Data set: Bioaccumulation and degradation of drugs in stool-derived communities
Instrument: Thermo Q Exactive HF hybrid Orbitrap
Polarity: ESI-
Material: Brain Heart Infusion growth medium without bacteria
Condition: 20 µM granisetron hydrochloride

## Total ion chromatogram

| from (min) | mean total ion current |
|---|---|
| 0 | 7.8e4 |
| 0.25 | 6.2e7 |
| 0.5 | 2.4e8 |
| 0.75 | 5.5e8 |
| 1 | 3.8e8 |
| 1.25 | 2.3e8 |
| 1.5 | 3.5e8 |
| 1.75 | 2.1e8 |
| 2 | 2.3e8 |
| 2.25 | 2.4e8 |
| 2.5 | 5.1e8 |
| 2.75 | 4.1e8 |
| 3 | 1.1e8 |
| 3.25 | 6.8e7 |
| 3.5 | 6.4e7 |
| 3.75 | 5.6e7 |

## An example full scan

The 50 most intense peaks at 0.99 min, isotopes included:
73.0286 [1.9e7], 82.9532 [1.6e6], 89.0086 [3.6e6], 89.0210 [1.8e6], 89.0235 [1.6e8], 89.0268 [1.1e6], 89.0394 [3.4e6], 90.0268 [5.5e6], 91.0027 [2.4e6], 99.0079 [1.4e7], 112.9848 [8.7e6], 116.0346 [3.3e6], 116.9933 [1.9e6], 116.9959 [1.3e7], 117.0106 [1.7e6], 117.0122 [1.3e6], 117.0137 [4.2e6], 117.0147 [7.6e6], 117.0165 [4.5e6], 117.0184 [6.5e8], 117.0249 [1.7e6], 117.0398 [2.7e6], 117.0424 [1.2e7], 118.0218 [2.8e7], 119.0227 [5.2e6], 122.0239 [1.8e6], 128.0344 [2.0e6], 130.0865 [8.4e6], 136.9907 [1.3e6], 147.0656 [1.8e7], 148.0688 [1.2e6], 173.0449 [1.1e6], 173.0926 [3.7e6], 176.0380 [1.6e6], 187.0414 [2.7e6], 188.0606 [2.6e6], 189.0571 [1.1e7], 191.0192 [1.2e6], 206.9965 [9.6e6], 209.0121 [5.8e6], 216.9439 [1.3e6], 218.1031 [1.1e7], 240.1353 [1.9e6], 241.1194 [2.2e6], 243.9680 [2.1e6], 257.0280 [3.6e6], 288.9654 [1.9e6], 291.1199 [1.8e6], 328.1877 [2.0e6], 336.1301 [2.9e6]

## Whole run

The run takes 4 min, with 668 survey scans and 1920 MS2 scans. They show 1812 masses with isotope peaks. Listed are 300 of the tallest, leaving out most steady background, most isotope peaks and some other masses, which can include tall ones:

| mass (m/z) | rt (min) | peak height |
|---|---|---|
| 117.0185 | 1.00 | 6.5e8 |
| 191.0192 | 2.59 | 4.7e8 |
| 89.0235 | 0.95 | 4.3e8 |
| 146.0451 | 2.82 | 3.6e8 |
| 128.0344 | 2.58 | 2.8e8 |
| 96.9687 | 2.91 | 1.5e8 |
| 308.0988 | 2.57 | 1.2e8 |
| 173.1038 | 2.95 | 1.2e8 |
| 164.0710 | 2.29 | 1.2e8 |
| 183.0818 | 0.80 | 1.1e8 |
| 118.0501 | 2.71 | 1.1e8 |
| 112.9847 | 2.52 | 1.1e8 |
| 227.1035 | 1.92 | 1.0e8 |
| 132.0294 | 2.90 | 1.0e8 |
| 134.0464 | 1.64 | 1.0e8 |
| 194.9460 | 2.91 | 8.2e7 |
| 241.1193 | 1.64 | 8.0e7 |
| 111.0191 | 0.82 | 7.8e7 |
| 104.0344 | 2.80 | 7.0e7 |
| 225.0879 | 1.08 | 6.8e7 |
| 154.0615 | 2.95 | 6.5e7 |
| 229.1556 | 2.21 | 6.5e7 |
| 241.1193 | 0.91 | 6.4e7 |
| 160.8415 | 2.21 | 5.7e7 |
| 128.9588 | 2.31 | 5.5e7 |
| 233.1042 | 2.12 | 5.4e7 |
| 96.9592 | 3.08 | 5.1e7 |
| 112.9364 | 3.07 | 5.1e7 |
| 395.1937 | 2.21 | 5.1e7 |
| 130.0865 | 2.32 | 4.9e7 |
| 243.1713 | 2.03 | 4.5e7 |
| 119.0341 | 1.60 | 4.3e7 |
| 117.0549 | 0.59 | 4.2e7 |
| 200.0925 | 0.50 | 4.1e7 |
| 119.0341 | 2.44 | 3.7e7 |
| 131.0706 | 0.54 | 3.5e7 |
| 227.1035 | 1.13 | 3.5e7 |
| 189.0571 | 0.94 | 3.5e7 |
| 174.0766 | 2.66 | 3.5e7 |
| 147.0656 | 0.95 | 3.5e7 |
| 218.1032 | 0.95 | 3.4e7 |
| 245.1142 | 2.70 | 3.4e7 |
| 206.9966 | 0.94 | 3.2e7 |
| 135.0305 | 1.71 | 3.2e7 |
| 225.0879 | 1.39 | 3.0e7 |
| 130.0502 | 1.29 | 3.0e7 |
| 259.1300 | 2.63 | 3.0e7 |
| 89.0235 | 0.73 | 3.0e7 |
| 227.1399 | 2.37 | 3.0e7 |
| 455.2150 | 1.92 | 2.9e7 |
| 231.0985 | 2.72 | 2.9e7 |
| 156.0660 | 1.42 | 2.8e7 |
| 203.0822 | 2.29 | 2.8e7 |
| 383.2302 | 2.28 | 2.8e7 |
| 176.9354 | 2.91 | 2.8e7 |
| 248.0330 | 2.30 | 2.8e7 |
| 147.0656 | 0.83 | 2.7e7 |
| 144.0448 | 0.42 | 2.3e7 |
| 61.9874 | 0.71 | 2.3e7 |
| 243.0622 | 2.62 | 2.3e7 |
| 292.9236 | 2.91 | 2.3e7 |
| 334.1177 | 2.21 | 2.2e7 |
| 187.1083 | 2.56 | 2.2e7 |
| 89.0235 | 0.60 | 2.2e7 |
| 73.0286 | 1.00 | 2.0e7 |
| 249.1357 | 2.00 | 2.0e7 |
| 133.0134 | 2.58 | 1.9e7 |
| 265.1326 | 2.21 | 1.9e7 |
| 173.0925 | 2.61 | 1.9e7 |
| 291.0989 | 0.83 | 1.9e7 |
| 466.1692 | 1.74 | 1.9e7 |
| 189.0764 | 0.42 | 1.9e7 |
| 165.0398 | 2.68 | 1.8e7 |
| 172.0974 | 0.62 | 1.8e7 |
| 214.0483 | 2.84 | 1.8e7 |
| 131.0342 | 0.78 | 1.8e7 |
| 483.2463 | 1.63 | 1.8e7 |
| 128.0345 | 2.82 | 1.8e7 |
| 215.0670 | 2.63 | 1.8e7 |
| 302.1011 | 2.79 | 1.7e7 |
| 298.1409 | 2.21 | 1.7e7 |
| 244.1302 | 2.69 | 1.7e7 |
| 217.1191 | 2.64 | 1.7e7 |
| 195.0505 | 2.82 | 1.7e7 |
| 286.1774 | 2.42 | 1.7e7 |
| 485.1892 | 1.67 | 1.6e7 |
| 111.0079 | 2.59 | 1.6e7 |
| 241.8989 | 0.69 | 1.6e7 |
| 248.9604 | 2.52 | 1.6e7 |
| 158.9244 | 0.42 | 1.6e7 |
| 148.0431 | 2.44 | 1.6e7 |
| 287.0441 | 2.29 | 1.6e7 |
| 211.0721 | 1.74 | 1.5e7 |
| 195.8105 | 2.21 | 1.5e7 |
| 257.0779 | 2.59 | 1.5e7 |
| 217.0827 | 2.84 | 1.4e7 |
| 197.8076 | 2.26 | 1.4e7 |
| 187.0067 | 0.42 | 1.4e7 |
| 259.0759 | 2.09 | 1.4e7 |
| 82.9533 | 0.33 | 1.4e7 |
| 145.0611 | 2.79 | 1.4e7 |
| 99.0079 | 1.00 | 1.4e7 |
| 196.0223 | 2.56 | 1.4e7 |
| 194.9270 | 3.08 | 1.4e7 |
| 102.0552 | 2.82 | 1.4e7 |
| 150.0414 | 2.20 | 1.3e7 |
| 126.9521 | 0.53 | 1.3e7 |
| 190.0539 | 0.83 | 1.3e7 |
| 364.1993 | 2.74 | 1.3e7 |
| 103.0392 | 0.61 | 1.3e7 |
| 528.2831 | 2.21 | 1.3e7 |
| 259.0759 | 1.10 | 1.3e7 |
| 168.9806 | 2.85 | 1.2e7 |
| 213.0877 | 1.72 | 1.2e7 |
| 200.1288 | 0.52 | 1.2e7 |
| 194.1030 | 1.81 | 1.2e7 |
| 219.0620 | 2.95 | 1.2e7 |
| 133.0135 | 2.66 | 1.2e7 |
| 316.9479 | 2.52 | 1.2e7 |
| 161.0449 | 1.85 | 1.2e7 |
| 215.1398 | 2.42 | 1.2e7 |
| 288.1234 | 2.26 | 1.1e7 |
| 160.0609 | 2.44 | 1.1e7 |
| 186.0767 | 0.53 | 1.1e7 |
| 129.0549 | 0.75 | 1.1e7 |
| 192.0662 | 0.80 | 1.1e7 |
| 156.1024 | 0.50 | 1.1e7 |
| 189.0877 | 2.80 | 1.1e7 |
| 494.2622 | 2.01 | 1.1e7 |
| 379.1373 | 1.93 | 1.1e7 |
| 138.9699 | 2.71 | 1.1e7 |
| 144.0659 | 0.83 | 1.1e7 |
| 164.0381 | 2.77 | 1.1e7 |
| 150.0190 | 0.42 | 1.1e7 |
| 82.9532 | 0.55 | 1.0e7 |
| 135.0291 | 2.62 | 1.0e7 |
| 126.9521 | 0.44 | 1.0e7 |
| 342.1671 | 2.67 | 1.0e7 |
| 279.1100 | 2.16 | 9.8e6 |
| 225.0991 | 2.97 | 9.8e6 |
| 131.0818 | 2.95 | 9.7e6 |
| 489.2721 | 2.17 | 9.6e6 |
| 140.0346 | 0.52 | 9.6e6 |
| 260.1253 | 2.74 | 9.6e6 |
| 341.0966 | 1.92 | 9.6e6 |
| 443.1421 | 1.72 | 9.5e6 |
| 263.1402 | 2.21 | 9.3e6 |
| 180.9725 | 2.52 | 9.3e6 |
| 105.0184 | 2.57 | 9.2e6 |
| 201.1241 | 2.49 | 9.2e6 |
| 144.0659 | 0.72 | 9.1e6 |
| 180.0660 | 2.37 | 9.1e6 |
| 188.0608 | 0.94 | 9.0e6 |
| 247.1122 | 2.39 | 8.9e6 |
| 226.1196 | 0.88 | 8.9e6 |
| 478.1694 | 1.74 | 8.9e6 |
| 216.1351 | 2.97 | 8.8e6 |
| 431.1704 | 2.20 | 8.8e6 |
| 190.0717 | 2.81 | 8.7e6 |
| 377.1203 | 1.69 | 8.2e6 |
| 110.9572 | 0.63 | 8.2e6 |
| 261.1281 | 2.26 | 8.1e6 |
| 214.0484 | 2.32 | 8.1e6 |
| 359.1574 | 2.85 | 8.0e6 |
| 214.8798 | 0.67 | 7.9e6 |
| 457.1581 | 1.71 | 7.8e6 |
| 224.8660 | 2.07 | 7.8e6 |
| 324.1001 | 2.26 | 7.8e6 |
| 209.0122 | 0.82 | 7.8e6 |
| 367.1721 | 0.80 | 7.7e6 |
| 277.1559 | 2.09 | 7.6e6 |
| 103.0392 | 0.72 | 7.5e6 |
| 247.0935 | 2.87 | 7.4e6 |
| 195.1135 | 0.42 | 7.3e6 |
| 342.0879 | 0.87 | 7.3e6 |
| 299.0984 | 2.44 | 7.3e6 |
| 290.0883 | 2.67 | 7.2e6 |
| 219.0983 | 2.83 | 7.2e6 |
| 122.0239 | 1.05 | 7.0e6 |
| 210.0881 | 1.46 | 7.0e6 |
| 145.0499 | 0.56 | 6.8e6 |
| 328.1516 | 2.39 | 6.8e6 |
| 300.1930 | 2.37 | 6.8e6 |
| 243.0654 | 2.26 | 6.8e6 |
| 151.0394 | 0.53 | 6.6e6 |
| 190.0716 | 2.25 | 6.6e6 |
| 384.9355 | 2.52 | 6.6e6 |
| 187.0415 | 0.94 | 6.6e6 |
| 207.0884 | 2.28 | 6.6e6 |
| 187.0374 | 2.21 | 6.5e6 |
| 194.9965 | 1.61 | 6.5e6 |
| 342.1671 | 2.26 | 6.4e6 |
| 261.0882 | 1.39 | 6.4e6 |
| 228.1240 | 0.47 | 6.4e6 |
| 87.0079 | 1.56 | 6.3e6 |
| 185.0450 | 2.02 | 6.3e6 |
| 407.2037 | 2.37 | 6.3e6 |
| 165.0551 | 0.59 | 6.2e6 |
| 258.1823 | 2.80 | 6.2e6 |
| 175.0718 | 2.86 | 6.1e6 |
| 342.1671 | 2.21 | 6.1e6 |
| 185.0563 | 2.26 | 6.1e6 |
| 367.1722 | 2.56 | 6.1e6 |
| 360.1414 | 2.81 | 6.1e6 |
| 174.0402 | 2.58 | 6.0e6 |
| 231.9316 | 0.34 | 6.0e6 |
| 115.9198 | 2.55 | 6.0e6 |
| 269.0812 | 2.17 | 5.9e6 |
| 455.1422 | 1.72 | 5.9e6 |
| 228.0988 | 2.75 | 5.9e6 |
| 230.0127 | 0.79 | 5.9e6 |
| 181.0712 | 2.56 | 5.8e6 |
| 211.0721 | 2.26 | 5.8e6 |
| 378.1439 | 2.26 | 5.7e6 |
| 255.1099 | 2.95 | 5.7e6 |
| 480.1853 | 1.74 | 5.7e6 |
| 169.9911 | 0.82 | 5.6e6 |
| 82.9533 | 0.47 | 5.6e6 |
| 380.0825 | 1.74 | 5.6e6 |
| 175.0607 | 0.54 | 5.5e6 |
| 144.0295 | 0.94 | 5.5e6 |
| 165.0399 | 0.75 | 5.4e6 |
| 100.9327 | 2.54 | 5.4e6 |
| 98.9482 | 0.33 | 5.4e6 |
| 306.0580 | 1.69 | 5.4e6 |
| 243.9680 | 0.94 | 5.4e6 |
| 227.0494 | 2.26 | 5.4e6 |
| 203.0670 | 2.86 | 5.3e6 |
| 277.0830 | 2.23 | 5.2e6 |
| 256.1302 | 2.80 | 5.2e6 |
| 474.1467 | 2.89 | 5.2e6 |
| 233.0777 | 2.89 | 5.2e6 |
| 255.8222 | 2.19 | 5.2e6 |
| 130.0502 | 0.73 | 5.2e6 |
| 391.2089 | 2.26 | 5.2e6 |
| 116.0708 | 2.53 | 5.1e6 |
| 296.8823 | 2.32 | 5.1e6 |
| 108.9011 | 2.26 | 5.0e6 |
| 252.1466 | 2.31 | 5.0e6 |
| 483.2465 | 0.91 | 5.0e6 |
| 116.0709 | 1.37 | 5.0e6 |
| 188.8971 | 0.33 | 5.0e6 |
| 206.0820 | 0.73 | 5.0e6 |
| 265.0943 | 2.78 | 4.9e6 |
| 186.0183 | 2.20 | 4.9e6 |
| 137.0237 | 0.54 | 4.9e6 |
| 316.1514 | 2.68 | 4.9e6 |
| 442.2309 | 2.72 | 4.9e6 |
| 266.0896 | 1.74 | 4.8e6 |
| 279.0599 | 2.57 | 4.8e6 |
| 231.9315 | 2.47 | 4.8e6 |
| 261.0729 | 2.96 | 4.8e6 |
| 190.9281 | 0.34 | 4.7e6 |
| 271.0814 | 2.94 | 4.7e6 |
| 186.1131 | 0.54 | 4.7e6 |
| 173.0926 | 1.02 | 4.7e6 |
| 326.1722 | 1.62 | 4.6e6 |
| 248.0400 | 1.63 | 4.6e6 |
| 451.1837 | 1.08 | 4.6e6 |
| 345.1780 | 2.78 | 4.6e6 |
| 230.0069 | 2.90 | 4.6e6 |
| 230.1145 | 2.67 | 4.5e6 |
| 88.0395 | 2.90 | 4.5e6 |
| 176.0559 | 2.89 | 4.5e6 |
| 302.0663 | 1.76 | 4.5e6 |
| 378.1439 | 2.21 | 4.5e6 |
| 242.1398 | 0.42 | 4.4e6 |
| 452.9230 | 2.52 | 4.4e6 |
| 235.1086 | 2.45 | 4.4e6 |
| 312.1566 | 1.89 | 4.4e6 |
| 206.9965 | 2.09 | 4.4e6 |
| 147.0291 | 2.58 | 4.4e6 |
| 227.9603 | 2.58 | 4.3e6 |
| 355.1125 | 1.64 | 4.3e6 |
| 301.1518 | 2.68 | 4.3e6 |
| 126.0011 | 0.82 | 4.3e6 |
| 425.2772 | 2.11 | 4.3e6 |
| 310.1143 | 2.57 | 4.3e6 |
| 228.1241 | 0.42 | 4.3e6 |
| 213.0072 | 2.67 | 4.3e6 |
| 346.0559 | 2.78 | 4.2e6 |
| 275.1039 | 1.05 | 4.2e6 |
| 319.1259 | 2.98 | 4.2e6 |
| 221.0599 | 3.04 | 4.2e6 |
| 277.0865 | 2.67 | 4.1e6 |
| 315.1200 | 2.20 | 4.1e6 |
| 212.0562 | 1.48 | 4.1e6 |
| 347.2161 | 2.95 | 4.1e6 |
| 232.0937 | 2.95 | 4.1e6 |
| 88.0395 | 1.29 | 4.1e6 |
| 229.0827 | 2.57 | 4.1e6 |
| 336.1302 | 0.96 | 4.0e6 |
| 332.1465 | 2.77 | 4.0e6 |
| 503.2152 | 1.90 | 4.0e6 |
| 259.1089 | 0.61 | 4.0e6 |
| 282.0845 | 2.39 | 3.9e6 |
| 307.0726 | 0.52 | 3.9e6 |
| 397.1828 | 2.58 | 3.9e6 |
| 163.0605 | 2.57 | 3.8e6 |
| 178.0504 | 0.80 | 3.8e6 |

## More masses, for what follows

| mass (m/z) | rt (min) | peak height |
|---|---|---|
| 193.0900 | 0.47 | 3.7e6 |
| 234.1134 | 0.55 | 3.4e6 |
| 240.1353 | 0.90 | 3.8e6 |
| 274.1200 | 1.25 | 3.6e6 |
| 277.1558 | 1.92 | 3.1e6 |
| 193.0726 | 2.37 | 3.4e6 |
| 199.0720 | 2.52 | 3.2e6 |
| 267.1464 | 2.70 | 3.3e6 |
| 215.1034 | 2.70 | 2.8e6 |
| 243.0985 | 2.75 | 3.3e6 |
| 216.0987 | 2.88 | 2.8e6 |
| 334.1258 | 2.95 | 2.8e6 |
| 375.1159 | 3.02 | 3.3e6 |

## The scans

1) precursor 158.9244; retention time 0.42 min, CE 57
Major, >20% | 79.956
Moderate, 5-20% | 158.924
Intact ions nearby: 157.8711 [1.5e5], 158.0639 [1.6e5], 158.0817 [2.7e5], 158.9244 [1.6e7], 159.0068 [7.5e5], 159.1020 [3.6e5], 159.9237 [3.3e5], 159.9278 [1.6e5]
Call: [M-H]- of CH4O3S3; best candidate, uncertain: (sulfodisulfanyl)methane, CSSS(=O)(=O)O. A better scan would help confirm this.
Possible structures for CH4O3S3 [M-H]- (probability): (sulfodisulfanyl)methane, CSSS(=O)(=O)O (69%); none of these (31%)

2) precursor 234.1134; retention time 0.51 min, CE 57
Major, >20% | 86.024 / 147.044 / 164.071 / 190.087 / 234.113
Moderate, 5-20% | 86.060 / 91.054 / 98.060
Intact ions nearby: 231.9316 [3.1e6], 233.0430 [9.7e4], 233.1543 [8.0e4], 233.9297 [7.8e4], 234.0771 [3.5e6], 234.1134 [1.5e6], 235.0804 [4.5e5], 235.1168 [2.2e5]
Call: Likely Phe-C4:0, CCCC(=O)NC(Cc1ccccc1)C(=O)O (C13H17NO3, [M-H]-). The spectrum may be mixed.
Possible structures for C13H17NO3 [M-H]- (probability): Phe-C4:0, CCCC(=O)NC(Cc1ccccc1)C(=O)O (77%); 2-(2-methylpropanoylamino)-3-phenylpropanoic acid, CC(C)C(=O)NC(Cc1ccccc1)C(=O)O (10%); none of these (13%)
Annotated peaks: 234.113: precursor; 190.087: C11H12NO2-; 164.071: C9H10NO2-; 147.044: C9H7O2-; 98.060: C5H8NO-; 91.054: C7H7-; 86.060: C4H8NO-; 86.024: C3H4NO2-

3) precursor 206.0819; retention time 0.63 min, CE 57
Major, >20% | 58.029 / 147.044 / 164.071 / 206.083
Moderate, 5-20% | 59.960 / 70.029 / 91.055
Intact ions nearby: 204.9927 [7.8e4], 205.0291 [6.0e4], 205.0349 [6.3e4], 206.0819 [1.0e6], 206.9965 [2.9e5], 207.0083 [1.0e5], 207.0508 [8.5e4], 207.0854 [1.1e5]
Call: N-acetylphenylalanine, C11H13NO3, [M-H]-, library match (level 2). SMILES C(c1ccccc1)C(NC(C)=O)C(=O)O.
Annotated peaks: 206.083: precursor; 164.071: C9H10NO2-; 147.044: C9H7O2-; 91.055: C7H7-; 70.029: C3H4NO-; 58.029: C2H4NO-

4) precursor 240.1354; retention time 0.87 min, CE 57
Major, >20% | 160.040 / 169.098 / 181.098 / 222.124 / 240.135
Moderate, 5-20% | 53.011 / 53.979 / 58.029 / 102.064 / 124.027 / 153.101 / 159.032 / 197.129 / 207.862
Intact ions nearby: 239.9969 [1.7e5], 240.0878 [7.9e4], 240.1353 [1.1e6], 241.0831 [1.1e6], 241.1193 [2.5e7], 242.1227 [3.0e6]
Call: Tentatively CC(C)CC1NC(=O)C(CCC(N)=O)NC1=O or a related isomer (C11H19N3O3, [M-H]-). Class: Carboxylic acids and derivatives.
Annotated peaks: 240.135: precursor; 222.124: C11H16N3O2-; 197.129: C10H17N2O2-; 181.098: C9H13N2O2-; 169.098: C8H13N2O2-; 58.029: C2H4NO-

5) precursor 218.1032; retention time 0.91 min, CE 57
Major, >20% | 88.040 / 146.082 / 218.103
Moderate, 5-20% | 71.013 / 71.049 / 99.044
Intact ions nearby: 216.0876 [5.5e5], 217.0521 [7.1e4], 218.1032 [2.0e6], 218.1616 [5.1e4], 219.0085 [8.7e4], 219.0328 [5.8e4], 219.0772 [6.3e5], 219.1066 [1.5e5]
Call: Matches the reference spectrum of pantothenic acid. Formula C9H17NO5, ion [M-H]-, structure CC(C)(CO)C(O)C(=O)NCCC(=O)O. Regioisomers cannot be ruled out by MS2. Compound class: Organic oxygen compounds / Organooxygen compounds.
Annotated peaks: 218.103: precursor; 146.082: C6H12NO3-; 99.044: C5H7O2-; 88.040: C3H6NO2-; 71.049: C4H7O-; 71.013: C3H3O2-

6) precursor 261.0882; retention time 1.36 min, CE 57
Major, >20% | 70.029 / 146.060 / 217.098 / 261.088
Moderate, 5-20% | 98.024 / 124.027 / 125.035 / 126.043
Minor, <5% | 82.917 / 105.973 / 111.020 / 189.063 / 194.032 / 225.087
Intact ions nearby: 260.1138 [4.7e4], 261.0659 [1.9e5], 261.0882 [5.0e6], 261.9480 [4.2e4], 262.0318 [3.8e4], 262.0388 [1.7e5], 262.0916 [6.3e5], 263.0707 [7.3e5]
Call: Tentatively O=C(O)CC1NC(=O)C(Cc2ccccc2)NC1=O or a related isomer (C13H14N2O4, [M-H]-). Class: Carboxylic acids and derivatives.
Annotated peaks: 261.088: precursor; 217.098: C12H13N2O2-; 146.060: C9H8NO-; 125.035: C5H5N2O2-; 111.020: C4H3N2O2-; 98.024: C4H4NO2-; 70.029: C3H4NO-

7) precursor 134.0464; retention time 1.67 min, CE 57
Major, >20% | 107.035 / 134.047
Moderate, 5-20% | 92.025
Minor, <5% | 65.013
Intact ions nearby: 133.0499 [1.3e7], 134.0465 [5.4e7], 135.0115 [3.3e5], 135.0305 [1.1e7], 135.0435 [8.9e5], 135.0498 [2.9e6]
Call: [M-H]- of C5H5N5; best candidate, uncertain: Adenine, Nc1nc[nH]c2ncnc1-2. A better scan would help confirm this.
Possible structures for C5H5N5 [M-H]- (probability): Adenine, Nc1nc[nH]c2ncnc1-2 (61%); none of these (39%)
Annotated peaks: 134.047: precursor; 107.035: C4H3N4-; 92.025: C4H2N3-; 65.013: C3HN2-

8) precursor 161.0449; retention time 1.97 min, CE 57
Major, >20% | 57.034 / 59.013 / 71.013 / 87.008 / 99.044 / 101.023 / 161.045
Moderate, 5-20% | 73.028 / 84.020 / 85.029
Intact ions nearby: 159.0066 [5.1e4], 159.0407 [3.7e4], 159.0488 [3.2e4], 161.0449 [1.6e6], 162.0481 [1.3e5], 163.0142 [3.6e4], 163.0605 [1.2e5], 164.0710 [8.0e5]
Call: [M-H]-, C6H10O5, CC(O)(CC(=O)O)CC(=O)O, Meglutol [level 2]. Compound class: Fatty Acyls.
Annotated peaks: 161.045: precursor; 101.023: C4H5O3-; 99.044: C5H7O2-; 73.028: C3H5O2-; 59.013: C2H3O2- acetate or sugar cross-ring ion; 57.034: C3H5O-

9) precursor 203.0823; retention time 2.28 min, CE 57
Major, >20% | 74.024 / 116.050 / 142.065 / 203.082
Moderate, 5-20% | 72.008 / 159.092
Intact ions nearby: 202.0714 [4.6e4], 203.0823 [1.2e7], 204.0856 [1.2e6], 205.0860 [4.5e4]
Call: Putatively Tryptophan (C11H12N2O2, [M-H]-): c1cccc2[nH]cc(CC(N)C(=O)O)c12.
Annotated peaks: 203.082: precursor; 159.092: C10H11N2-; 142.065: C10H8N-; 116.050: C8H6N-; 74.024: C2H4NO2- glycinate; 72.008: C2H2NO2-

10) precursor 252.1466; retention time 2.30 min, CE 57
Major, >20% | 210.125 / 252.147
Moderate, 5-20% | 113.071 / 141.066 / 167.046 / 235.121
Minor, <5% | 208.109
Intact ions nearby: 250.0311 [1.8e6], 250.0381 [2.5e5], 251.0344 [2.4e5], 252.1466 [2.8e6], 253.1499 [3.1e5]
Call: Tentatively Verpacamide A, NC(N)=NCCCC1NC(=O)C2CCCN2C1=O or a related isomer (C11H19N5O2, [M-H]-). Class: Carboxylic acids and derivatives.
Annotated peaks: 252.147: precursor; 235.121: C11H15N4O2-; 210.125: C10H16N3O2-; 141.066: C6H9N2O2-; 113.071: C5H9N2O-

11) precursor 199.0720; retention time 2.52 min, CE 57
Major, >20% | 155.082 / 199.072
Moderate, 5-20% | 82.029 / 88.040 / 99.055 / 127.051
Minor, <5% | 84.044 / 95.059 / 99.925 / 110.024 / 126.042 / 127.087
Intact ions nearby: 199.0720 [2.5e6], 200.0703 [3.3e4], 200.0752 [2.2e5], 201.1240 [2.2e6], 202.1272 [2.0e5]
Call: [M-H]- of C8H12N2O4; probably 2-[[(2S)-5-oxopyrrolidine-2-carbonyl]amino]propanoic acid, CC(NC(=O)C1CCC(=O)N1)C(=O)O or a near isomer. Class: Carboxylic acids and derivatives.
Annotated peaks: 199.072: precursor; 155.082: C7H11N2O2-; 127.087: C6H11N2O-; 127.051: C5H7N2O2-; 110.024: C5H4NO2-; 99.055: C4H7N2O-; 88.040: C3H6NO2-; 84.044: C4H6NO-; 82.029: C4H4NO-

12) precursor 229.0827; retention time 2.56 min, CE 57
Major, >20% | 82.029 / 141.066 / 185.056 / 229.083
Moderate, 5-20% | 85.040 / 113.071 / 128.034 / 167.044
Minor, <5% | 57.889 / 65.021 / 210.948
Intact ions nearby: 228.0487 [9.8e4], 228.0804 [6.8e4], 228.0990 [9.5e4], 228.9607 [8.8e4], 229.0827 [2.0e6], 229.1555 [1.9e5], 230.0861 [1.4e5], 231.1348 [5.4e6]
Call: [M-H]- of C9H14N2O5; probably CC(O)C(NC(=O)C1CCC(=O)N1)C(=O)O or a near isomer. Class: Carboxylic acids and derivatives.
Annotated peaks: 229.083: precursor; 185.056: C7H9N2O4-; 167.044: C7H7N2O3-; 141.066: C6H9N2O2-; 128.034: C5H6NO3-; 113.071: C5H9N2O-; 85.040: C3H5N2O-; 82.029: C4H4NO-

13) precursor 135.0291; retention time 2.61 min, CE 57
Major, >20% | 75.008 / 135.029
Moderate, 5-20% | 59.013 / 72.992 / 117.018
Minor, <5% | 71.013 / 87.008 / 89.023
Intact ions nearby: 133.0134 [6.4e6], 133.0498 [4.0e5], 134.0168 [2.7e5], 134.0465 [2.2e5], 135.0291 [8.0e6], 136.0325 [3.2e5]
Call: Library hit: Threonic acid; C4H8O5; [M-H]-; OCC(O)C(O)C(=O)O. Class: Organooxygen compounds.
Annotated peaks: 135.029: precursor; 117.018: C4H5O4-; 89.023: C3H5O3-; 87.008: C3H3O3-; 75.008: C2H3O3-; 72.992: C2HO3-; 71.013: C3H3O2-; 59.013: C2H3O2- acetate or sugar cross-ring ion

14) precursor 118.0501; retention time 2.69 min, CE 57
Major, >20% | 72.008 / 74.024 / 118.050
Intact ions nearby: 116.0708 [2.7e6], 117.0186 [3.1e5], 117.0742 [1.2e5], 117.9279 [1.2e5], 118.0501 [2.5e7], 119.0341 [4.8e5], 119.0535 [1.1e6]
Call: C4H9NO3, seen as [M-H]-; assigned to threonine, CC(O)C(N)C(=O)O. Class: Carboxylic acids and derivatives.
Possible structures for C4H9NO3 [M-H]- (probability): threonine, CC(O)C(N)C(=O)O (93%); none of these (7%)
Annotated peaks: 118.050: precursor; 74.024: C2H4NO2- glycinate; 72.008: C2H2NO2-

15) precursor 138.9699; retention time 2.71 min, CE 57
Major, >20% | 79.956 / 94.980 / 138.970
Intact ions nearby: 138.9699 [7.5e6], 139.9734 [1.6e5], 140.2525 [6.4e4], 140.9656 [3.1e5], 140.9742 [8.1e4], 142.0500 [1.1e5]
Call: Likely Sulfoacetic acid, O=C(O)CS(=O)(=O)O (C2H4O5S, [M-H]-). Class: Organic sulfonic acids and derivatives.
Possible structures for C2H4O5S [M-H]- (probability): Sulfoacetic acid, O=C(O)CS(=O)(=O)O (80%); none of these (20%)
Annotated peaks: 138.970: precursor; 94.980: CH3O3S-

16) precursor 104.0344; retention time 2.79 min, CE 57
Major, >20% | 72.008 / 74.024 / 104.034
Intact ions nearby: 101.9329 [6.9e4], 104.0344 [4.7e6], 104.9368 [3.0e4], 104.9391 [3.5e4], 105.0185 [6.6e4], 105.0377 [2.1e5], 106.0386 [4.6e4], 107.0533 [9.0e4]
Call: Likely SERINE, NC(CO)C(=O)O (C3H7NO3, [M-H]-). Class: Carboxylic acids and derivatives. A better scan would help confirm this.
Possible structures for C3H7NO3 [M-H]- (probability): SERINE, NC(CO)C(=O)O (86%); none of these (14%)
Annotated peaks: 104.034: precursor; 74.024: C2H4NO2- glycinate; 72.008: C2H2NO2-

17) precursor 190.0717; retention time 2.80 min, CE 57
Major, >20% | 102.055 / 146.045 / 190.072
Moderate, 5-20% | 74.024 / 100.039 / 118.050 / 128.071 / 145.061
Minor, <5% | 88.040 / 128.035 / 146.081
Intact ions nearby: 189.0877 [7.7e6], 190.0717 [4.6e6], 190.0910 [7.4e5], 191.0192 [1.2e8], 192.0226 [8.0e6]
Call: [M-H]- of C7H13NO5; best candidate, uncertain: N-lactoylthreonine, CC(O)C(=O)NC(C(=O)O)C(C)O. Class: Carboxylic acids and derivatives.
Possible structures for C7H13NO5 [M-H]- (probability): N-lactoylthreonine, CC(O)C(=O)NC(C(=O)O)C(C)O (65%); none of these (35%)
Annotated peaks: 190.072: precursor; 146.045: C5H8NO4-; 128.071: C6H10NO2-; 118.050: C4H8NO3-; 102.055: C4H8NO2-; 100.039: C4H6NO2-; 74.024: C2H4NO2-

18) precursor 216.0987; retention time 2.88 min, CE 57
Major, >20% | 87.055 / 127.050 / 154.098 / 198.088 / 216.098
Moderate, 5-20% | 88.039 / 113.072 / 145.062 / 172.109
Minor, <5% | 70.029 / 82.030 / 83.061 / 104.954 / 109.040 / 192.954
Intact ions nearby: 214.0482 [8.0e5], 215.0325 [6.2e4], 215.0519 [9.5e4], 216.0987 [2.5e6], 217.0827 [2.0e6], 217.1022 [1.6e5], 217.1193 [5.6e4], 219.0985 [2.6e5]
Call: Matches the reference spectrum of Alanyl-l-glutamine. Formula C8H15N3O4, ion [M-H]-, structure C(CCC(N)=O)(NC(=O)C(C)N)C(=O)O. Class: Organic acids and derivatives / Carboxylic acids and derivatives.
Annotated peaks: 216.098: precursor; 198.088: C8H12N3O3-; 172.109: C7H14N3O2-; 154.098: C7H12N3O-; 145.062: C5H9N2O3-; 127.050: C5H7N2O2-; 113.072: C5H9N2O-; 109.040: C5H5N2O-; 87.055: C3H7N2O-; 83.061: C4H7N2-

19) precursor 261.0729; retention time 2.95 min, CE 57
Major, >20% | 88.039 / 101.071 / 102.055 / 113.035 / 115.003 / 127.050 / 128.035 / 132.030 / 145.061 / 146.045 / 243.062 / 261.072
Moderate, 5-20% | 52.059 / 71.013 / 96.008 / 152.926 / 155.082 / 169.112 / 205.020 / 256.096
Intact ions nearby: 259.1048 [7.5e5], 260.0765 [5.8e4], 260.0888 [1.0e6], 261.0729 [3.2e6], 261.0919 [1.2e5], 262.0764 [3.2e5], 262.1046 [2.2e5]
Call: [M-H]- of C9H14N2O7. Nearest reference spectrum Asp-Glu, NC(CC(=O)O)C(=O)NC(CCC(=O)O)C(=O)O; the fit is partial, so an isomer is as likely. Class: Organic acids and derivatives > Carboxylic acids and derivatives.
Annotated peaks: 261.072: precursor; 243.062: C9H11N2O6-; 146.045: C5H8NO4-; 128.035: C5H6NO3-; 113.035: C4H5N2O2-; 102.055: C4H8NO2-; 96.008: C4H2NO2-

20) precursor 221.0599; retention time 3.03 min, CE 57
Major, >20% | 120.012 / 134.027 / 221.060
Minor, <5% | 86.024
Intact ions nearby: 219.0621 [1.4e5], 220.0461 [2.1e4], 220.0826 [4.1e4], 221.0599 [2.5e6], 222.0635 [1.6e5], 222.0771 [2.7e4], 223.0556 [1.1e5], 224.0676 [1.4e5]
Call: C7H14N2O4S, seen as [M-H]-; assigned to Cystathionine, NC(CCSCC(N)C(=O)O)C(=O)O.
Possible structures for C7H14N2O4S [M-H]- (probability): Cystathionine, NC(CCSCC(N)C(=O)O)C(=O)O (96%); none of these (4%)
Annotated peaks: 221.060: precursor; 134.027: C4H8NO2S-; 120.012: C3H6NO2S-; 86.024: C3H4NO2-

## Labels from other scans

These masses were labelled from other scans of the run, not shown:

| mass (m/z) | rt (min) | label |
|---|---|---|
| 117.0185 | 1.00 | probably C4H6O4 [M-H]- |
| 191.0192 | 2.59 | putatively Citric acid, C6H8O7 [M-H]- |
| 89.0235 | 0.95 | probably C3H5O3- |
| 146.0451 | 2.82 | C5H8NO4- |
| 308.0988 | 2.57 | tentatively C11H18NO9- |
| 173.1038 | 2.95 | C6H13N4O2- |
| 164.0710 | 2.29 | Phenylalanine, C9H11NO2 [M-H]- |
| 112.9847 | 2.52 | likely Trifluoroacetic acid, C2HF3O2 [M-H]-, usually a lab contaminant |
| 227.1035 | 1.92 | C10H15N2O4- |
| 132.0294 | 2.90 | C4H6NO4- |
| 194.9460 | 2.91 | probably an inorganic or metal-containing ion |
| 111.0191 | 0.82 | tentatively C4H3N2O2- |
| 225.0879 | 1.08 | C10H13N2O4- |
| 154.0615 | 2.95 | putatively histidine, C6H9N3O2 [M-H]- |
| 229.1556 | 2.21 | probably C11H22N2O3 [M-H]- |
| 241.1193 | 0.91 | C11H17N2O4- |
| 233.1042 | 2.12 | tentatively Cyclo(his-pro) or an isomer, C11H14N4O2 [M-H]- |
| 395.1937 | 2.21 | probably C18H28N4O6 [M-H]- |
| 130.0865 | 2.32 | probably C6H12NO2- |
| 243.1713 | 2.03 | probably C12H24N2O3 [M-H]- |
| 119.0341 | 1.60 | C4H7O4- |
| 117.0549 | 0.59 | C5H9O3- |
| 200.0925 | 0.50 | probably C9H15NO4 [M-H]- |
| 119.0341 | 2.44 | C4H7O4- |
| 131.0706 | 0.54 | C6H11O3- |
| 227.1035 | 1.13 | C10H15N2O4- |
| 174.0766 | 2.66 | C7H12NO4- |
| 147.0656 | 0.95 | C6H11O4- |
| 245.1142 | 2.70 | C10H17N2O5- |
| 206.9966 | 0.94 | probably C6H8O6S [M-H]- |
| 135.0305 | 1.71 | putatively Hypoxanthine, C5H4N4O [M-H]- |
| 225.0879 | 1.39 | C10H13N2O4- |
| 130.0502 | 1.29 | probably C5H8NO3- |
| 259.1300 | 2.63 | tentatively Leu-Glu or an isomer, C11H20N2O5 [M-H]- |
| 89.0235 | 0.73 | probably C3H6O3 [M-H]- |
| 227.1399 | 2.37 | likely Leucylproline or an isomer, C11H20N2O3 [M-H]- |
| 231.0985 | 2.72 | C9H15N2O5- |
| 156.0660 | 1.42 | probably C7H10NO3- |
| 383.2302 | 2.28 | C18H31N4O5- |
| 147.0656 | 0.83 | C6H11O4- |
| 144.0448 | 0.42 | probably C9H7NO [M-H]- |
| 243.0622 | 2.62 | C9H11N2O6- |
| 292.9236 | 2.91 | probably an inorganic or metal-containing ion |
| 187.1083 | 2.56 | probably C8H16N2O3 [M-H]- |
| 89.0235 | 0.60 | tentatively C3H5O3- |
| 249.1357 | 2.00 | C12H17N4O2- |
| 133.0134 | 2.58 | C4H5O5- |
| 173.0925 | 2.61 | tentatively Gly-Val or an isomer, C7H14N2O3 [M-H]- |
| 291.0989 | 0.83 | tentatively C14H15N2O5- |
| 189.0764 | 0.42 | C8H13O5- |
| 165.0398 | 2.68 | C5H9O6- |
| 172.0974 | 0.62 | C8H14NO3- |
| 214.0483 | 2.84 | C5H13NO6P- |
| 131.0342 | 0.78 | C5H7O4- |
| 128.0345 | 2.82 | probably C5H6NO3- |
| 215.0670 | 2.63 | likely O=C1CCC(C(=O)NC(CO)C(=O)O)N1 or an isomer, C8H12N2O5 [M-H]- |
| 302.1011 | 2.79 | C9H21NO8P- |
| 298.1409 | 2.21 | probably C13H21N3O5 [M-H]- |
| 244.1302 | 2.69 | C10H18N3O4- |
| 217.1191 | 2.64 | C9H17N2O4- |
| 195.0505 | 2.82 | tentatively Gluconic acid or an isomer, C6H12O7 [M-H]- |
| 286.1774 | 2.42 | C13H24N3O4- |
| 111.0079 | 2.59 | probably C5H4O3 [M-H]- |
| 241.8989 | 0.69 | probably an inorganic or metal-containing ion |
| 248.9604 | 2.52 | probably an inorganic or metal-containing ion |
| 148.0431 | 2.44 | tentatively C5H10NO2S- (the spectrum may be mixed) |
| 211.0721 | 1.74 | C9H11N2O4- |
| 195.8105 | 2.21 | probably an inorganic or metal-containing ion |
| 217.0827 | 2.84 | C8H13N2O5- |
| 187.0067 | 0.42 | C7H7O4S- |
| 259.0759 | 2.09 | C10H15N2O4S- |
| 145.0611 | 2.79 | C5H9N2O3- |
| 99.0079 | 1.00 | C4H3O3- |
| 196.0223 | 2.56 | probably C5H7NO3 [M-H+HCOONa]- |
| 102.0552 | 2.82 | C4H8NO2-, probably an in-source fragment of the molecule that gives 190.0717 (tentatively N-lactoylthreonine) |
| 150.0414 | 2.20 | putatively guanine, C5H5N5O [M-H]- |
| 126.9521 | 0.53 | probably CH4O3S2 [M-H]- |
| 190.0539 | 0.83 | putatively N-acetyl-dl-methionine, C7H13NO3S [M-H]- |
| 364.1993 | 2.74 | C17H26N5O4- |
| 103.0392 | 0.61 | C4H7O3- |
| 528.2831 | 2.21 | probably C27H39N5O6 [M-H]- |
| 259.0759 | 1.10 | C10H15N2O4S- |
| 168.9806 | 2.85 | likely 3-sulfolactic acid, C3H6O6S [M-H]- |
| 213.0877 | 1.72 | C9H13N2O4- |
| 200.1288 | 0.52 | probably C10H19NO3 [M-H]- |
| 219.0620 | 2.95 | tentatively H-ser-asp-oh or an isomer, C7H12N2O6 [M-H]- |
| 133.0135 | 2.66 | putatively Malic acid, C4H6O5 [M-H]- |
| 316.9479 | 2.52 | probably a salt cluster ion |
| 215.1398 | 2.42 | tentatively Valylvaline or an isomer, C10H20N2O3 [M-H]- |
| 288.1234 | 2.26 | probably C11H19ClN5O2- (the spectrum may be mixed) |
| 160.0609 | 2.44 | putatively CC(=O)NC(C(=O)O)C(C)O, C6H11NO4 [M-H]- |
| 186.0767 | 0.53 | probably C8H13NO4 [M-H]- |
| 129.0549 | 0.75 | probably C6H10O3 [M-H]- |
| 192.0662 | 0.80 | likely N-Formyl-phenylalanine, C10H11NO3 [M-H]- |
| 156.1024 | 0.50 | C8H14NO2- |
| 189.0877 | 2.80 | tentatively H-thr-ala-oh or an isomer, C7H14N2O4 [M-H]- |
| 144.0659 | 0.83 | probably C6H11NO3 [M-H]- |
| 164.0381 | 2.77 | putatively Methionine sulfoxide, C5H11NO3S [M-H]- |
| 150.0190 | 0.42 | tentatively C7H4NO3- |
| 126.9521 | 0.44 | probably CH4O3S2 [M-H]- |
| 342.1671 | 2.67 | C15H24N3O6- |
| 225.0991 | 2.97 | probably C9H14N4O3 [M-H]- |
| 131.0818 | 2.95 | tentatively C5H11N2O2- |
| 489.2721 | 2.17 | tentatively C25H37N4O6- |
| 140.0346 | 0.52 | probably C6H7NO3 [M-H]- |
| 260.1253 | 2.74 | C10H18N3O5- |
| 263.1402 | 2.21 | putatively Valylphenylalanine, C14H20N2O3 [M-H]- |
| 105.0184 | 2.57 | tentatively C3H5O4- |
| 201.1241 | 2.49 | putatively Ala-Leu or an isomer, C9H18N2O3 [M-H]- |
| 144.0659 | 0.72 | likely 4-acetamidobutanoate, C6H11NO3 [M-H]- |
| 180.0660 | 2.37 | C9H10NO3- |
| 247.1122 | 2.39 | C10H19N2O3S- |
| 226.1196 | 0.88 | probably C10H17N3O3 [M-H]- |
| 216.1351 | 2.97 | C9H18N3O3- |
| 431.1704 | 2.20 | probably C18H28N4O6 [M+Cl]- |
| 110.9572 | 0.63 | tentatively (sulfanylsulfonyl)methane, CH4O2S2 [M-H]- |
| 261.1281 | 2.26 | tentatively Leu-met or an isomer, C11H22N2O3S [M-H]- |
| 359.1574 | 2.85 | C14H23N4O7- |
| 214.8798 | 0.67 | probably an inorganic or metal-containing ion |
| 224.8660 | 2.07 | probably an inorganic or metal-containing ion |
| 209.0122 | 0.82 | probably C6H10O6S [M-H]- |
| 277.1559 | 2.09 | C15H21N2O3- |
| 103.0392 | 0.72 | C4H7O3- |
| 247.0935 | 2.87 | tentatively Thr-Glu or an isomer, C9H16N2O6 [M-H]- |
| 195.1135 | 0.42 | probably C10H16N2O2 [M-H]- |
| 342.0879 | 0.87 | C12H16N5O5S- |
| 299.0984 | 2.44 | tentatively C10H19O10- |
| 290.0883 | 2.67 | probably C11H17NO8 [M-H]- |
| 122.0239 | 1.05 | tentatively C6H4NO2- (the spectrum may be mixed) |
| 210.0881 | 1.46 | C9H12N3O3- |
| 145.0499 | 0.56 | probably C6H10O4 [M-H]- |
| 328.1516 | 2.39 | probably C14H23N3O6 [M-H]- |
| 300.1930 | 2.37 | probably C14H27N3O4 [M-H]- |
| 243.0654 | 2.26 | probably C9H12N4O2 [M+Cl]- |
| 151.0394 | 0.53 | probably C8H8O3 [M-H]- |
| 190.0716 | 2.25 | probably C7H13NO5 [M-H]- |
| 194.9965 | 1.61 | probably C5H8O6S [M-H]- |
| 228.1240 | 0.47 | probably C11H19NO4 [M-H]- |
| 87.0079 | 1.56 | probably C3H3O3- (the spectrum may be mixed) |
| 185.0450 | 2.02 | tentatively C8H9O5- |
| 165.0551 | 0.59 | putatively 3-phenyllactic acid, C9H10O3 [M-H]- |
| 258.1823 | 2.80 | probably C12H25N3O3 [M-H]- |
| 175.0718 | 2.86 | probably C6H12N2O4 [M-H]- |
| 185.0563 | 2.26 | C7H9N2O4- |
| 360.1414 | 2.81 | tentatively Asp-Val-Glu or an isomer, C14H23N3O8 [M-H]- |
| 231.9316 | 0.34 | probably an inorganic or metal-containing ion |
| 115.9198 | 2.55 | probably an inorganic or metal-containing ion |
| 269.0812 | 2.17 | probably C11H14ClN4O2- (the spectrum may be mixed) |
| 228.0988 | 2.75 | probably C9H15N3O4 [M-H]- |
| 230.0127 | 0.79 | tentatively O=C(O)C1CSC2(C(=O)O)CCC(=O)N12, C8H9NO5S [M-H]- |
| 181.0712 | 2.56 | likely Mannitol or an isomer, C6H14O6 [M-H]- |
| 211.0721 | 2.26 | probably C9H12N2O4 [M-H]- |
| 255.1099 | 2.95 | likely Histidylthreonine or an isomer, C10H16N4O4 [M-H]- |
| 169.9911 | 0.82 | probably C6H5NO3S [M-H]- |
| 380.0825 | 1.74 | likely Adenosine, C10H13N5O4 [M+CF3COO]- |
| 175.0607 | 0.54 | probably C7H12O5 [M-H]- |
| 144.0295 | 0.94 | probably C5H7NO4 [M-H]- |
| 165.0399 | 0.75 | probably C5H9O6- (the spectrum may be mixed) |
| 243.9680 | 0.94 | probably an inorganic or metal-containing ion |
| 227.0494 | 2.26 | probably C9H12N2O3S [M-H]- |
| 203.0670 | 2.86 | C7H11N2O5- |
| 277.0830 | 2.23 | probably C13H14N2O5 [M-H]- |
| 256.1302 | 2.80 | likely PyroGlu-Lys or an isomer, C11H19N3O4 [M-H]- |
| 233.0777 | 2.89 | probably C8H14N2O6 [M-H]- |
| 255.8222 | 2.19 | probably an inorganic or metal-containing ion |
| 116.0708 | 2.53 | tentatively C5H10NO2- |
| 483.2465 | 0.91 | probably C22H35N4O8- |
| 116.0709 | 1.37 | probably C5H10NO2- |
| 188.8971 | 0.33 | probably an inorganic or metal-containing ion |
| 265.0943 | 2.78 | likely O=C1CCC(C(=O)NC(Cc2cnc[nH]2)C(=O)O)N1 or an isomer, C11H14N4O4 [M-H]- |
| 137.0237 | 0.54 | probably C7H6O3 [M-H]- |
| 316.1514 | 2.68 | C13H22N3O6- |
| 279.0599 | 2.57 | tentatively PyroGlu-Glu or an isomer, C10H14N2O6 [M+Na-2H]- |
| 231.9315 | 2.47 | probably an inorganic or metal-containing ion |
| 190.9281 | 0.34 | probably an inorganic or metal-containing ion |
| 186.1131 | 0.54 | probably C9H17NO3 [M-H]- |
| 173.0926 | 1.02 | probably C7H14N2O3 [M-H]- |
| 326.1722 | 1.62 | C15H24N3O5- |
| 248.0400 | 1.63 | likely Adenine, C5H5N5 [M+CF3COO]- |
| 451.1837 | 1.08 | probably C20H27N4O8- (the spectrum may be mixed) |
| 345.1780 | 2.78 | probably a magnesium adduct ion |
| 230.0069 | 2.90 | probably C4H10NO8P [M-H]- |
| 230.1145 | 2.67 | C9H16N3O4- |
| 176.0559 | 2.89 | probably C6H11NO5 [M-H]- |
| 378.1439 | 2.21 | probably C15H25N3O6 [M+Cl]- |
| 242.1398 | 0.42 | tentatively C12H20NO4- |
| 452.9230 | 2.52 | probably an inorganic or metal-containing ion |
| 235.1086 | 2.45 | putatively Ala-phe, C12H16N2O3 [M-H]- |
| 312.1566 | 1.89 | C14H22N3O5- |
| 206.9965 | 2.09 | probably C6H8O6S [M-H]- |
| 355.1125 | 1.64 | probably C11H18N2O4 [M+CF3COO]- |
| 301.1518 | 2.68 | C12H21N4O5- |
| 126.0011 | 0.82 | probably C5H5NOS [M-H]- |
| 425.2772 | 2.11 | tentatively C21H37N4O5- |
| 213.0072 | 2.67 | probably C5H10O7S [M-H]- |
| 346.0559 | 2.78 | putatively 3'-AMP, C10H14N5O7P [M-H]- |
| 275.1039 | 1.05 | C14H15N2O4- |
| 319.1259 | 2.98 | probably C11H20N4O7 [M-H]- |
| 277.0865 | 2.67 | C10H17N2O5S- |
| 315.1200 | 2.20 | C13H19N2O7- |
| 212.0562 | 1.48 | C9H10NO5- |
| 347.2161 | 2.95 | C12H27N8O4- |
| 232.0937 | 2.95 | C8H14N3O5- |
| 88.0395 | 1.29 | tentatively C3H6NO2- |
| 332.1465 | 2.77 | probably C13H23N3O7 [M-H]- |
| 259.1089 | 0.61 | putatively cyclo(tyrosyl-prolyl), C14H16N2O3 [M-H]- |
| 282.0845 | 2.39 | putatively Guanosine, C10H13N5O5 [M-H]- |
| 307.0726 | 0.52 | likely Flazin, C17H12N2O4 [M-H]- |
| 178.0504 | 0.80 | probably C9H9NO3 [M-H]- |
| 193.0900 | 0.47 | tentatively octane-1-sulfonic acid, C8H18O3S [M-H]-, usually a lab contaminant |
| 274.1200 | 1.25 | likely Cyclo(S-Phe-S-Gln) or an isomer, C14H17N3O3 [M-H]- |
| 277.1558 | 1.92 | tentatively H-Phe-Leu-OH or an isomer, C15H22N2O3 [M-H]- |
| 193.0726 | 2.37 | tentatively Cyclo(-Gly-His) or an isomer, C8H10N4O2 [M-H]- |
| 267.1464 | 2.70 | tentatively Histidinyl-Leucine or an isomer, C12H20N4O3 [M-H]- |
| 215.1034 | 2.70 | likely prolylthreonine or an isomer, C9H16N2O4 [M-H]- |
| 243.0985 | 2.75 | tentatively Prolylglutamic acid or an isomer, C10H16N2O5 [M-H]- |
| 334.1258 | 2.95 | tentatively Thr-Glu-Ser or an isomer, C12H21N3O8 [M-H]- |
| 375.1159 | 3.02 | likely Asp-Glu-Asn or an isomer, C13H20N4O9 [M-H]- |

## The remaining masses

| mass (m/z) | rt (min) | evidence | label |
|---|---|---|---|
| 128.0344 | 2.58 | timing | probably [M-H]- of the molecule that gives 196.0223 (C5H7NO3) |
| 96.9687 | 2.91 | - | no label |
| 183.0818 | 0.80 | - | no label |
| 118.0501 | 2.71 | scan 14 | threonine, C4H9NO3 [M-H]- |
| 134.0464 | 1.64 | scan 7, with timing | probably [M-H]- of the molecule that gives 248.0400 (likely Adenine) |
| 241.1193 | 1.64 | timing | probably [M-H]- of the molecule that gives 355.1125 (C11H18N2O4) |
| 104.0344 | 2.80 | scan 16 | likely SERINE, C3H7NO3 [M-H]- |
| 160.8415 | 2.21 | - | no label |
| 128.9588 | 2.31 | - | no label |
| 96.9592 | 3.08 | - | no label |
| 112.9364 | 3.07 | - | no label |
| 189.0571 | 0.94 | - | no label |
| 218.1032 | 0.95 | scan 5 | putatively pantothenic acid, C9H17NO5 [M-H]- |
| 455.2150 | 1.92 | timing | probably [2M-H]- of the molecule that gives 227.1035 (C10H16N2O4) |
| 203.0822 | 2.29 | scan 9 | putatively Tryptophan, C11H12N2O2 [M-H]- |
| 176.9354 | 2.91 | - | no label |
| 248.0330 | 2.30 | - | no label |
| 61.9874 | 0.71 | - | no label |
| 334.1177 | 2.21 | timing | probably [M+Cl]- of the molecule that gives 298.1409 (C13H21N3O5) |
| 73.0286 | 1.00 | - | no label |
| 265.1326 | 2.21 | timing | probably [M+Cl]- of the molecule that gives 229.1556 (C11H22N2O3) |
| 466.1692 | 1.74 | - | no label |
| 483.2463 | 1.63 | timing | probably [2M-H]- of the molecule that gives 355.1125 (C11H18N2O4) |
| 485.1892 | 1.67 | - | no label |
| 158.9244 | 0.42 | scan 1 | tentatively (sulfodisulfanyl)methane, CH4O3S3 [M-H]- |
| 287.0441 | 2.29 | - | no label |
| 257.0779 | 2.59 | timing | probably [M-H]- of the molecule that gives 279.0599 (tentatively PyroGlu-Glu or an isomer) |
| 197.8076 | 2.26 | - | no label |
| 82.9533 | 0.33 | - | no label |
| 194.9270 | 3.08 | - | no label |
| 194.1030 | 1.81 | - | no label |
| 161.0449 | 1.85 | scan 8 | putatively Meglutol, C6H10O5 [M-H]- |
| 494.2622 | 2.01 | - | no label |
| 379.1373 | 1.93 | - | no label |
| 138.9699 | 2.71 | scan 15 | likely Sulfoacetic acid, C2H4O5S [M-H]- |
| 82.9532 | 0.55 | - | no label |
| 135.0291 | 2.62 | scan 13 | putatively Threonic acid, C4H8O5 [M-H]- |
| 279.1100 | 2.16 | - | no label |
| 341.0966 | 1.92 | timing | probably [M+CF3COO]- of the molecule that gives 227.1035 (C10H16N2O4) |
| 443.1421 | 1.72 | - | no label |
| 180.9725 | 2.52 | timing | probably [M-H+HCOONa]- of the molecule that gives 112.9847 (likely Trifluoroacetic acid), usually a lab contaminant |
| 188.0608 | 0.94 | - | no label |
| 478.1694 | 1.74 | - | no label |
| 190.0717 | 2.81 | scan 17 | tentatively N-lactoylthreonine, C7H13NO5 [M-H]- |
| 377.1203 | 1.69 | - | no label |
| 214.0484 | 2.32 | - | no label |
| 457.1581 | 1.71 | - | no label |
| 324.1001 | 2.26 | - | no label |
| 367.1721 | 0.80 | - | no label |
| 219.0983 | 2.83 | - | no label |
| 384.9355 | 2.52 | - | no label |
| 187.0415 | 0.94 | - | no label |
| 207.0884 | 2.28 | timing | probably [M-H]- of the molecule that gives 243.0654 (C9H12N4O2) |
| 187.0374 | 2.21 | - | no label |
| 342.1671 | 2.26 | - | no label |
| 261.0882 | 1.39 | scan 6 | tentatively O=C(O)CC1NC(=O)C(Cc2ccccc2)NC1=O or an isomer, C13H14N2O4 [M-H]- |
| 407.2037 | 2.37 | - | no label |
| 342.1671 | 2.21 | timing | probably [M-H]- of the molecule that gives 378.1439 (C15H25N3O6) |
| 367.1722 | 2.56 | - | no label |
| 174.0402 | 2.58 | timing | probably [M+HCOO]- of the molecule that gives 196.0223 (C5H7NO3) |
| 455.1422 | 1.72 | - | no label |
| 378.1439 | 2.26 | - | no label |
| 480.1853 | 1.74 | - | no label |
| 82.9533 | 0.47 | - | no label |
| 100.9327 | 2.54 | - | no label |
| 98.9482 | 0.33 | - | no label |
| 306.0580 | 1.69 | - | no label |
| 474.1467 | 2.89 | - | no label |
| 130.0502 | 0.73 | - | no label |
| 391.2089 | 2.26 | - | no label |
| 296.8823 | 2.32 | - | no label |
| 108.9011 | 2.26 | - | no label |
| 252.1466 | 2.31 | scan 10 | tentatively Verpacamide A or an isomer, C11H19N5O2 [M-H]- |
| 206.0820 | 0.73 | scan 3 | putatively N-acetylphenylalanine, C11H13NO3 [M-H]- |
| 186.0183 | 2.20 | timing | probably [M+Cl]- of the molecule that gives 150.0414 (putatively guanine) |
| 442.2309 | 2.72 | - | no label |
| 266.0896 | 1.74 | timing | probably [M-H]- of the molecule that gives 380.0825 (likely Adenosine) |
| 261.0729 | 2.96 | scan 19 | tentatively Asp-Glu or an isomer, C9H14N2O7 [M-H]- |
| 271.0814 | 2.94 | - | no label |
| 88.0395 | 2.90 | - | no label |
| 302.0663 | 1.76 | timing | probably [M+Cl]- of the molecule that gives 380.0825 (likely Adenosine) |
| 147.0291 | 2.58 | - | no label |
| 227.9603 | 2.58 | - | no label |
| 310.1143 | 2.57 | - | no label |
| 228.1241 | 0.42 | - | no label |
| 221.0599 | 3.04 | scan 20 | Cystathionine, C7H14N2O4S [M-H]- |
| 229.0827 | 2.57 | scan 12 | likely CC(O)C(NC(=O)C1CCC(=O)N1)C(=O)O or an isomer, C9H14N2O5 [M-H]- |
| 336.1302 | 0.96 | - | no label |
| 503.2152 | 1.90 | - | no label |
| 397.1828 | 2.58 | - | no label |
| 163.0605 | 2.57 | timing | probably [M-H-H2O]- of the molecule that gives 181.0712 (likely Mannitol or an isomer) |
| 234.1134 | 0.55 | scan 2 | likely Phe-C4:0, C13H17NO3 [M-H]- (the spectrum may be mixed) |
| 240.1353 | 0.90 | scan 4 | tentatively CC(C)CC1NC(=O)C(CCC(N)=O)NC1=O or an isomer, C11H19N3O3 [M-H]- |
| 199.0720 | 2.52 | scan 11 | likely 2-[[(2S)-5-oxopyrrolidine-2-carbonyl]amino]propanoic acid or an isomer, C8H12N2O4 [M-H]- |
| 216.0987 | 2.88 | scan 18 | putatively Alanyl-l-glutamine, C8H15N3O4 [M-H]- |

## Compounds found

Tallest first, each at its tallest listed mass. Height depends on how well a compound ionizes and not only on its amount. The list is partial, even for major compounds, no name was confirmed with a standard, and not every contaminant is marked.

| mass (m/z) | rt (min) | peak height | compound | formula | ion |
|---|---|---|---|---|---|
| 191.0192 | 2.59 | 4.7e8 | putatively Citric acid | C6H8O7 | [M-H]- |
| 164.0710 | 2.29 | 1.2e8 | Phenylalanine | C9H11NO2 | [M-H]- |
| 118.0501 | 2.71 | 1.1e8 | threonine | C4H9NO3 | [M-H]- |
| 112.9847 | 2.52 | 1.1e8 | likely Trifluoroacetic acid, usually a lab contaminant | C2HF3O2 | [M-H]- |
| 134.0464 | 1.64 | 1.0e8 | likely Adenine | C5H5N5 | probably [M-H]- |
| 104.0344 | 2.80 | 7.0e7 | likely SERINE | C3H7NO3 | [M-H]- |
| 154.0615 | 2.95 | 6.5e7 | putatively histidine | C6H9N3O2 | [M-H]- |
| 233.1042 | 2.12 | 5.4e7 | tentatively Cyclo(his-pro) or an isomer | C11H14N4O2 | [M-H]- |
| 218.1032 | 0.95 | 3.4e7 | putatively pantothenic acid | C9H17NO5 | [M-H]- |
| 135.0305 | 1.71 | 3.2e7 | putatively Hypoxanthine | C5H4N4O | [M-H]- |
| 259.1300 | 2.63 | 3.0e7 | tentatively Leu-Glu or an isomer | C11H20N2O5 | [M-H]- |
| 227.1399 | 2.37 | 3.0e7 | likely Leucylproline or an isomer | C11H20N2O3 | [M-H]- |
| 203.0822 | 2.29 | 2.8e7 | putatively Tryptophan | C11H12N2O2 | [M-H]- |
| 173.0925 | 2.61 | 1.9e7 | tentatively Gly-Val or an isomer | C7H14N2O3 | [M-H]- |
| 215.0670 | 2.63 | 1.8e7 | likely O=C1CCC(C(=O)NC(CO)C(=O)O)N1 or an isomer | C8H12N2O5 | [M-H]- |
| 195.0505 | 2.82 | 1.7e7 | tentatively Gluconic acid or an isomer | C6H12O7 | [M-H]- |
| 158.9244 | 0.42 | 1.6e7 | tentatively (sulfodisulfanyl)methane | CH4O3S3 | [M-H]- |
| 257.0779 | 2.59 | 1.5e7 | tentatively PyroGlu-Glu or an isomer | C10H14N2O6 | probably [M-H]- |
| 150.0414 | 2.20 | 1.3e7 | putatively guanine | C5H5N5O | [M-H]- |
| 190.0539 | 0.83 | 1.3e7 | putatively N-acetyl-dl-methionine | C7H13NO3S | [M-H]- |
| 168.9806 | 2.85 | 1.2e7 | likely 3-sulfolactic acid | C3H6O6S | [M-H]- |
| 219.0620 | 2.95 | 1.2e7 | tentatively H-ser-asp-oh or an isomer | C7H12N2O6 | [M-H]- |
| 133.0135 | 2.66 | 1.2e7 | putatively Malic acid | C4H6O5 | [M-H]- |
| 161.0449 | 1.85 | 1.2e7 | putatively Meglutol | C6H10O5 | [M-H]- |
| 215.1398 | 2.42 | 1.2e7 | tentatively Valylvaline or an isomer | C10H20N2O3 | [M-H]- |
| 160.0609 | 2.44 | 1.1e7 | putatively CC(=O)NC(C(=O)O)C(C)O | C6H11NO4 | [M-H]- |
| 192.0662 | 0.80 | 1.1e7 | likely N-Formyl-phenylalanine | C10H11NO3 | [M-H]- |
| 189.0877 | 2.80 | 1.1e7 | tentatively H-thr-ala-oh or an isomer | C7H14N2O4 | [M-H]- |
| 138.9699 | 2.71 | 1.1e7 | likely Sulfoacetic acid | C2H4O5S | [M-H]- |
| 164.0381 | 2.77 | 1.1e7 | putatively Methionine sulfoxide | C5H11NO3S | [M-H]- |
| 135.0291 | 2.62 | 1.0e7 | putatively Threonic acid | C4H8O5 | [M-H]- |
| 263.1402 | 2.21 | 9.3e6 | putatively Valylphenylalanine | C14H20N2O3 | [M-H]- |
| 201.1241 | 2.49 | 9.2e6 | putatively Ala-Leu or an isomer | C9H18N2O3 | [M-H]- |
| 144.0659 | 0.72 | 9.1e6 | likely 4-acetamidobutanoate | C6H11NO3 | [M-H]- |
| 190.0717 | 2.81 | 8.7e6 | tentatively N-lactoylthreonine | C7H13NO5 | [M-H]- |
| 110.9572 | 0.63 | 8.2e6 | tentatively (sulfanylsulfonyl)methane | CH4O2S2 | [M-H]- |
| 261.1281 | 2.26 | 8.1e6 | tentatively Leu-met or an isomer | C11H22N2O3S | [M-H]- |
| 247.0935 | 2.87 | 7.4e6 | tentatively Thr-Glu or an isomer | C9H16N2O6 | [M-H]- |
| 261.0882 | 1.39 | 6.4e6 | tentatively O=C(O)CC1NC(=O)C(Cc2ccccc2)NC1=O or an isomer | C13H14N2O4 | [M-H]- |
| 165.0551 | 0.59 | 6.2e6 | putatively 3-phenyllactic acid | C9H10O3 | [M-H]- |
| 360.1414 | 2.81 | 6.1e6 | tentatively Asp-Val-Glu or an isomer | C14H23N3O8 | [M-H]- |
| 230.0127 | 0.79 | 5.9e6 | tentatively O=C(O)C1CSC2(C(=O)O)CCC(=O)N12 | C8H9NO5S | [M-H]- |
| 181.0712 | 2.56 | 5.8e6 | likely Mannitol or an isomer | C6H14O6 | [M-H]- |
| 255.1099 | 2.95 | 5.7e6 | likely Histidylthreonine or an isomer | C10H16N4O4 | [M-H]- |
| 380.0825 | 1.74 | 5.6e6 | likely Adenosine | C10H13N5O4 | [M+CF3COO]- |
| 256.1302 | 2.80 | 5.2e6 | likely PyroGlu-Lys or an isomer | C11H19N3O4 | [M-H]- |
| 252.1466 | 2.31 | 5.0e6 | tentatively Verpacamide A or an isomer | C11H19N5O2 | [M-H]- |
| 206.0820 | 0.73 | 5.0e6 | putatively N-acetylphenylalanine | C11H13NO3 | [M-H]- |
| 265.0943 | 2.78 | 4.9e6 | likely O=C1CCC(C(=O)NC(Cc2cnc[nH]2)C(=O)O)N1 or an isomer | C11H14N4O4 | [M-H]- |
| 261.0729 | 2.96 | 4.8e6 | tentatively Asp-Glu or an isomer | C9H14N2O7 | [M-H]- |
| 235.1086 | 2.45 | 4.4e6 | putatively Ala-phe | C12H16N2O3 | [M-H]- |
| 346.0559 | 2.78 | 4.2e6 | putatively 3'-AMP | C10H14N5O7P | [M-H]- |
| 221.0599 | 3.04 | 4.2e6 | Cystathionine | C7H14N2O4S | [M-H]- |
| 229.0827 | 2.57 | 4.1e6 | likely CC(O)C(NC(=O)C1CCC(=O)N1)C(=O)O or an isomer | C9H14N2O5 | [M-H]- |
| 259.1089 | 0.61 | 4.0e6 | putatively cyclo(tyrosyl-prolyl) | C14H16N2O3 | [M-H]- |
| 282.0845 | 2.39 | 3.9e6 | putatively Guanosine | C10H13N5O5 | [M-H]- |
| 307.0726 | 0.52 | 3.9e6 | likely Flazin | C17H12N2O4 | [M-H]- |
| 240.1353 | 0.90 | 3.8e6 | tentatively CC(C)CC1NC(=O)C(CCC(N)=O)NC1=O or an isomer | C11H19N3O3 | [M-H]- |
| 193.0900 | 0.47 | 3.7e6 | tentatively octane-1-sulfonic acid, usually a lab contaminant | C8H18O3S | [M-H]- |
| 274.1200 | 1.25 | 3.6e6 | likely Cyclo(S-Phe-S-Gln) or an isomer | C14H17N3O3 | [M-H]- |
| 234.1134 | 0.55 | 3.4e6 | likely Phe-C4:0 (the spectrum may be mixed) | C13H17NO3 | [M-H]- |
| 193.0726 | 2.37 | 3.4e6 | tentatively Cyclo(-Gly-His) or an isomer | C8H10N4O2 | [M-H]- |
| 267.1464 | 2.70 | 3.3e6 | tentatively Histidinyl-Leucine or an isomer | C12H20N4O3 | [M-H]- |
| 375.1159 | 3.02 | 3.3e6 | likely Asp-Glu-Asn or an isomer | C13H20N4O9 | [M-H]- |
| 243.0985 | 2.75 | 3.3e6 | tentatively Prolylglutamic acid or an isomer | C10H16N2O5 | [M-H]- |
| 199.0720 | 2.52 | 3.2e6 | likely 2-[[(2S)-5-oxopyrrolidine-2-carbonyl]amino]propanoic acid or an isomer | C8H12N2O4 | [M-H]- |
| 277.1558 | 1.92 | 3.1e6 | tentatively H-Phe-Leu-OH or an isomer | C15H22N2O3 | [M-H]- |
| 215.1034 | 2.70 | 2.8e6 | likely prolylthreonine or an isomer | C9H16N2O4 | [M-H]- |
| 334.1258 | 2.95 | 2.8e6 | tentatively Thr-Glu-Ser or an isomer | C12H21N3O8 | [M-H]- |
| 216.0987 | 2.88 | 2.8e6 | putatively Alanyl-l-glutamine | C8H15N3O4 | [M-H]- |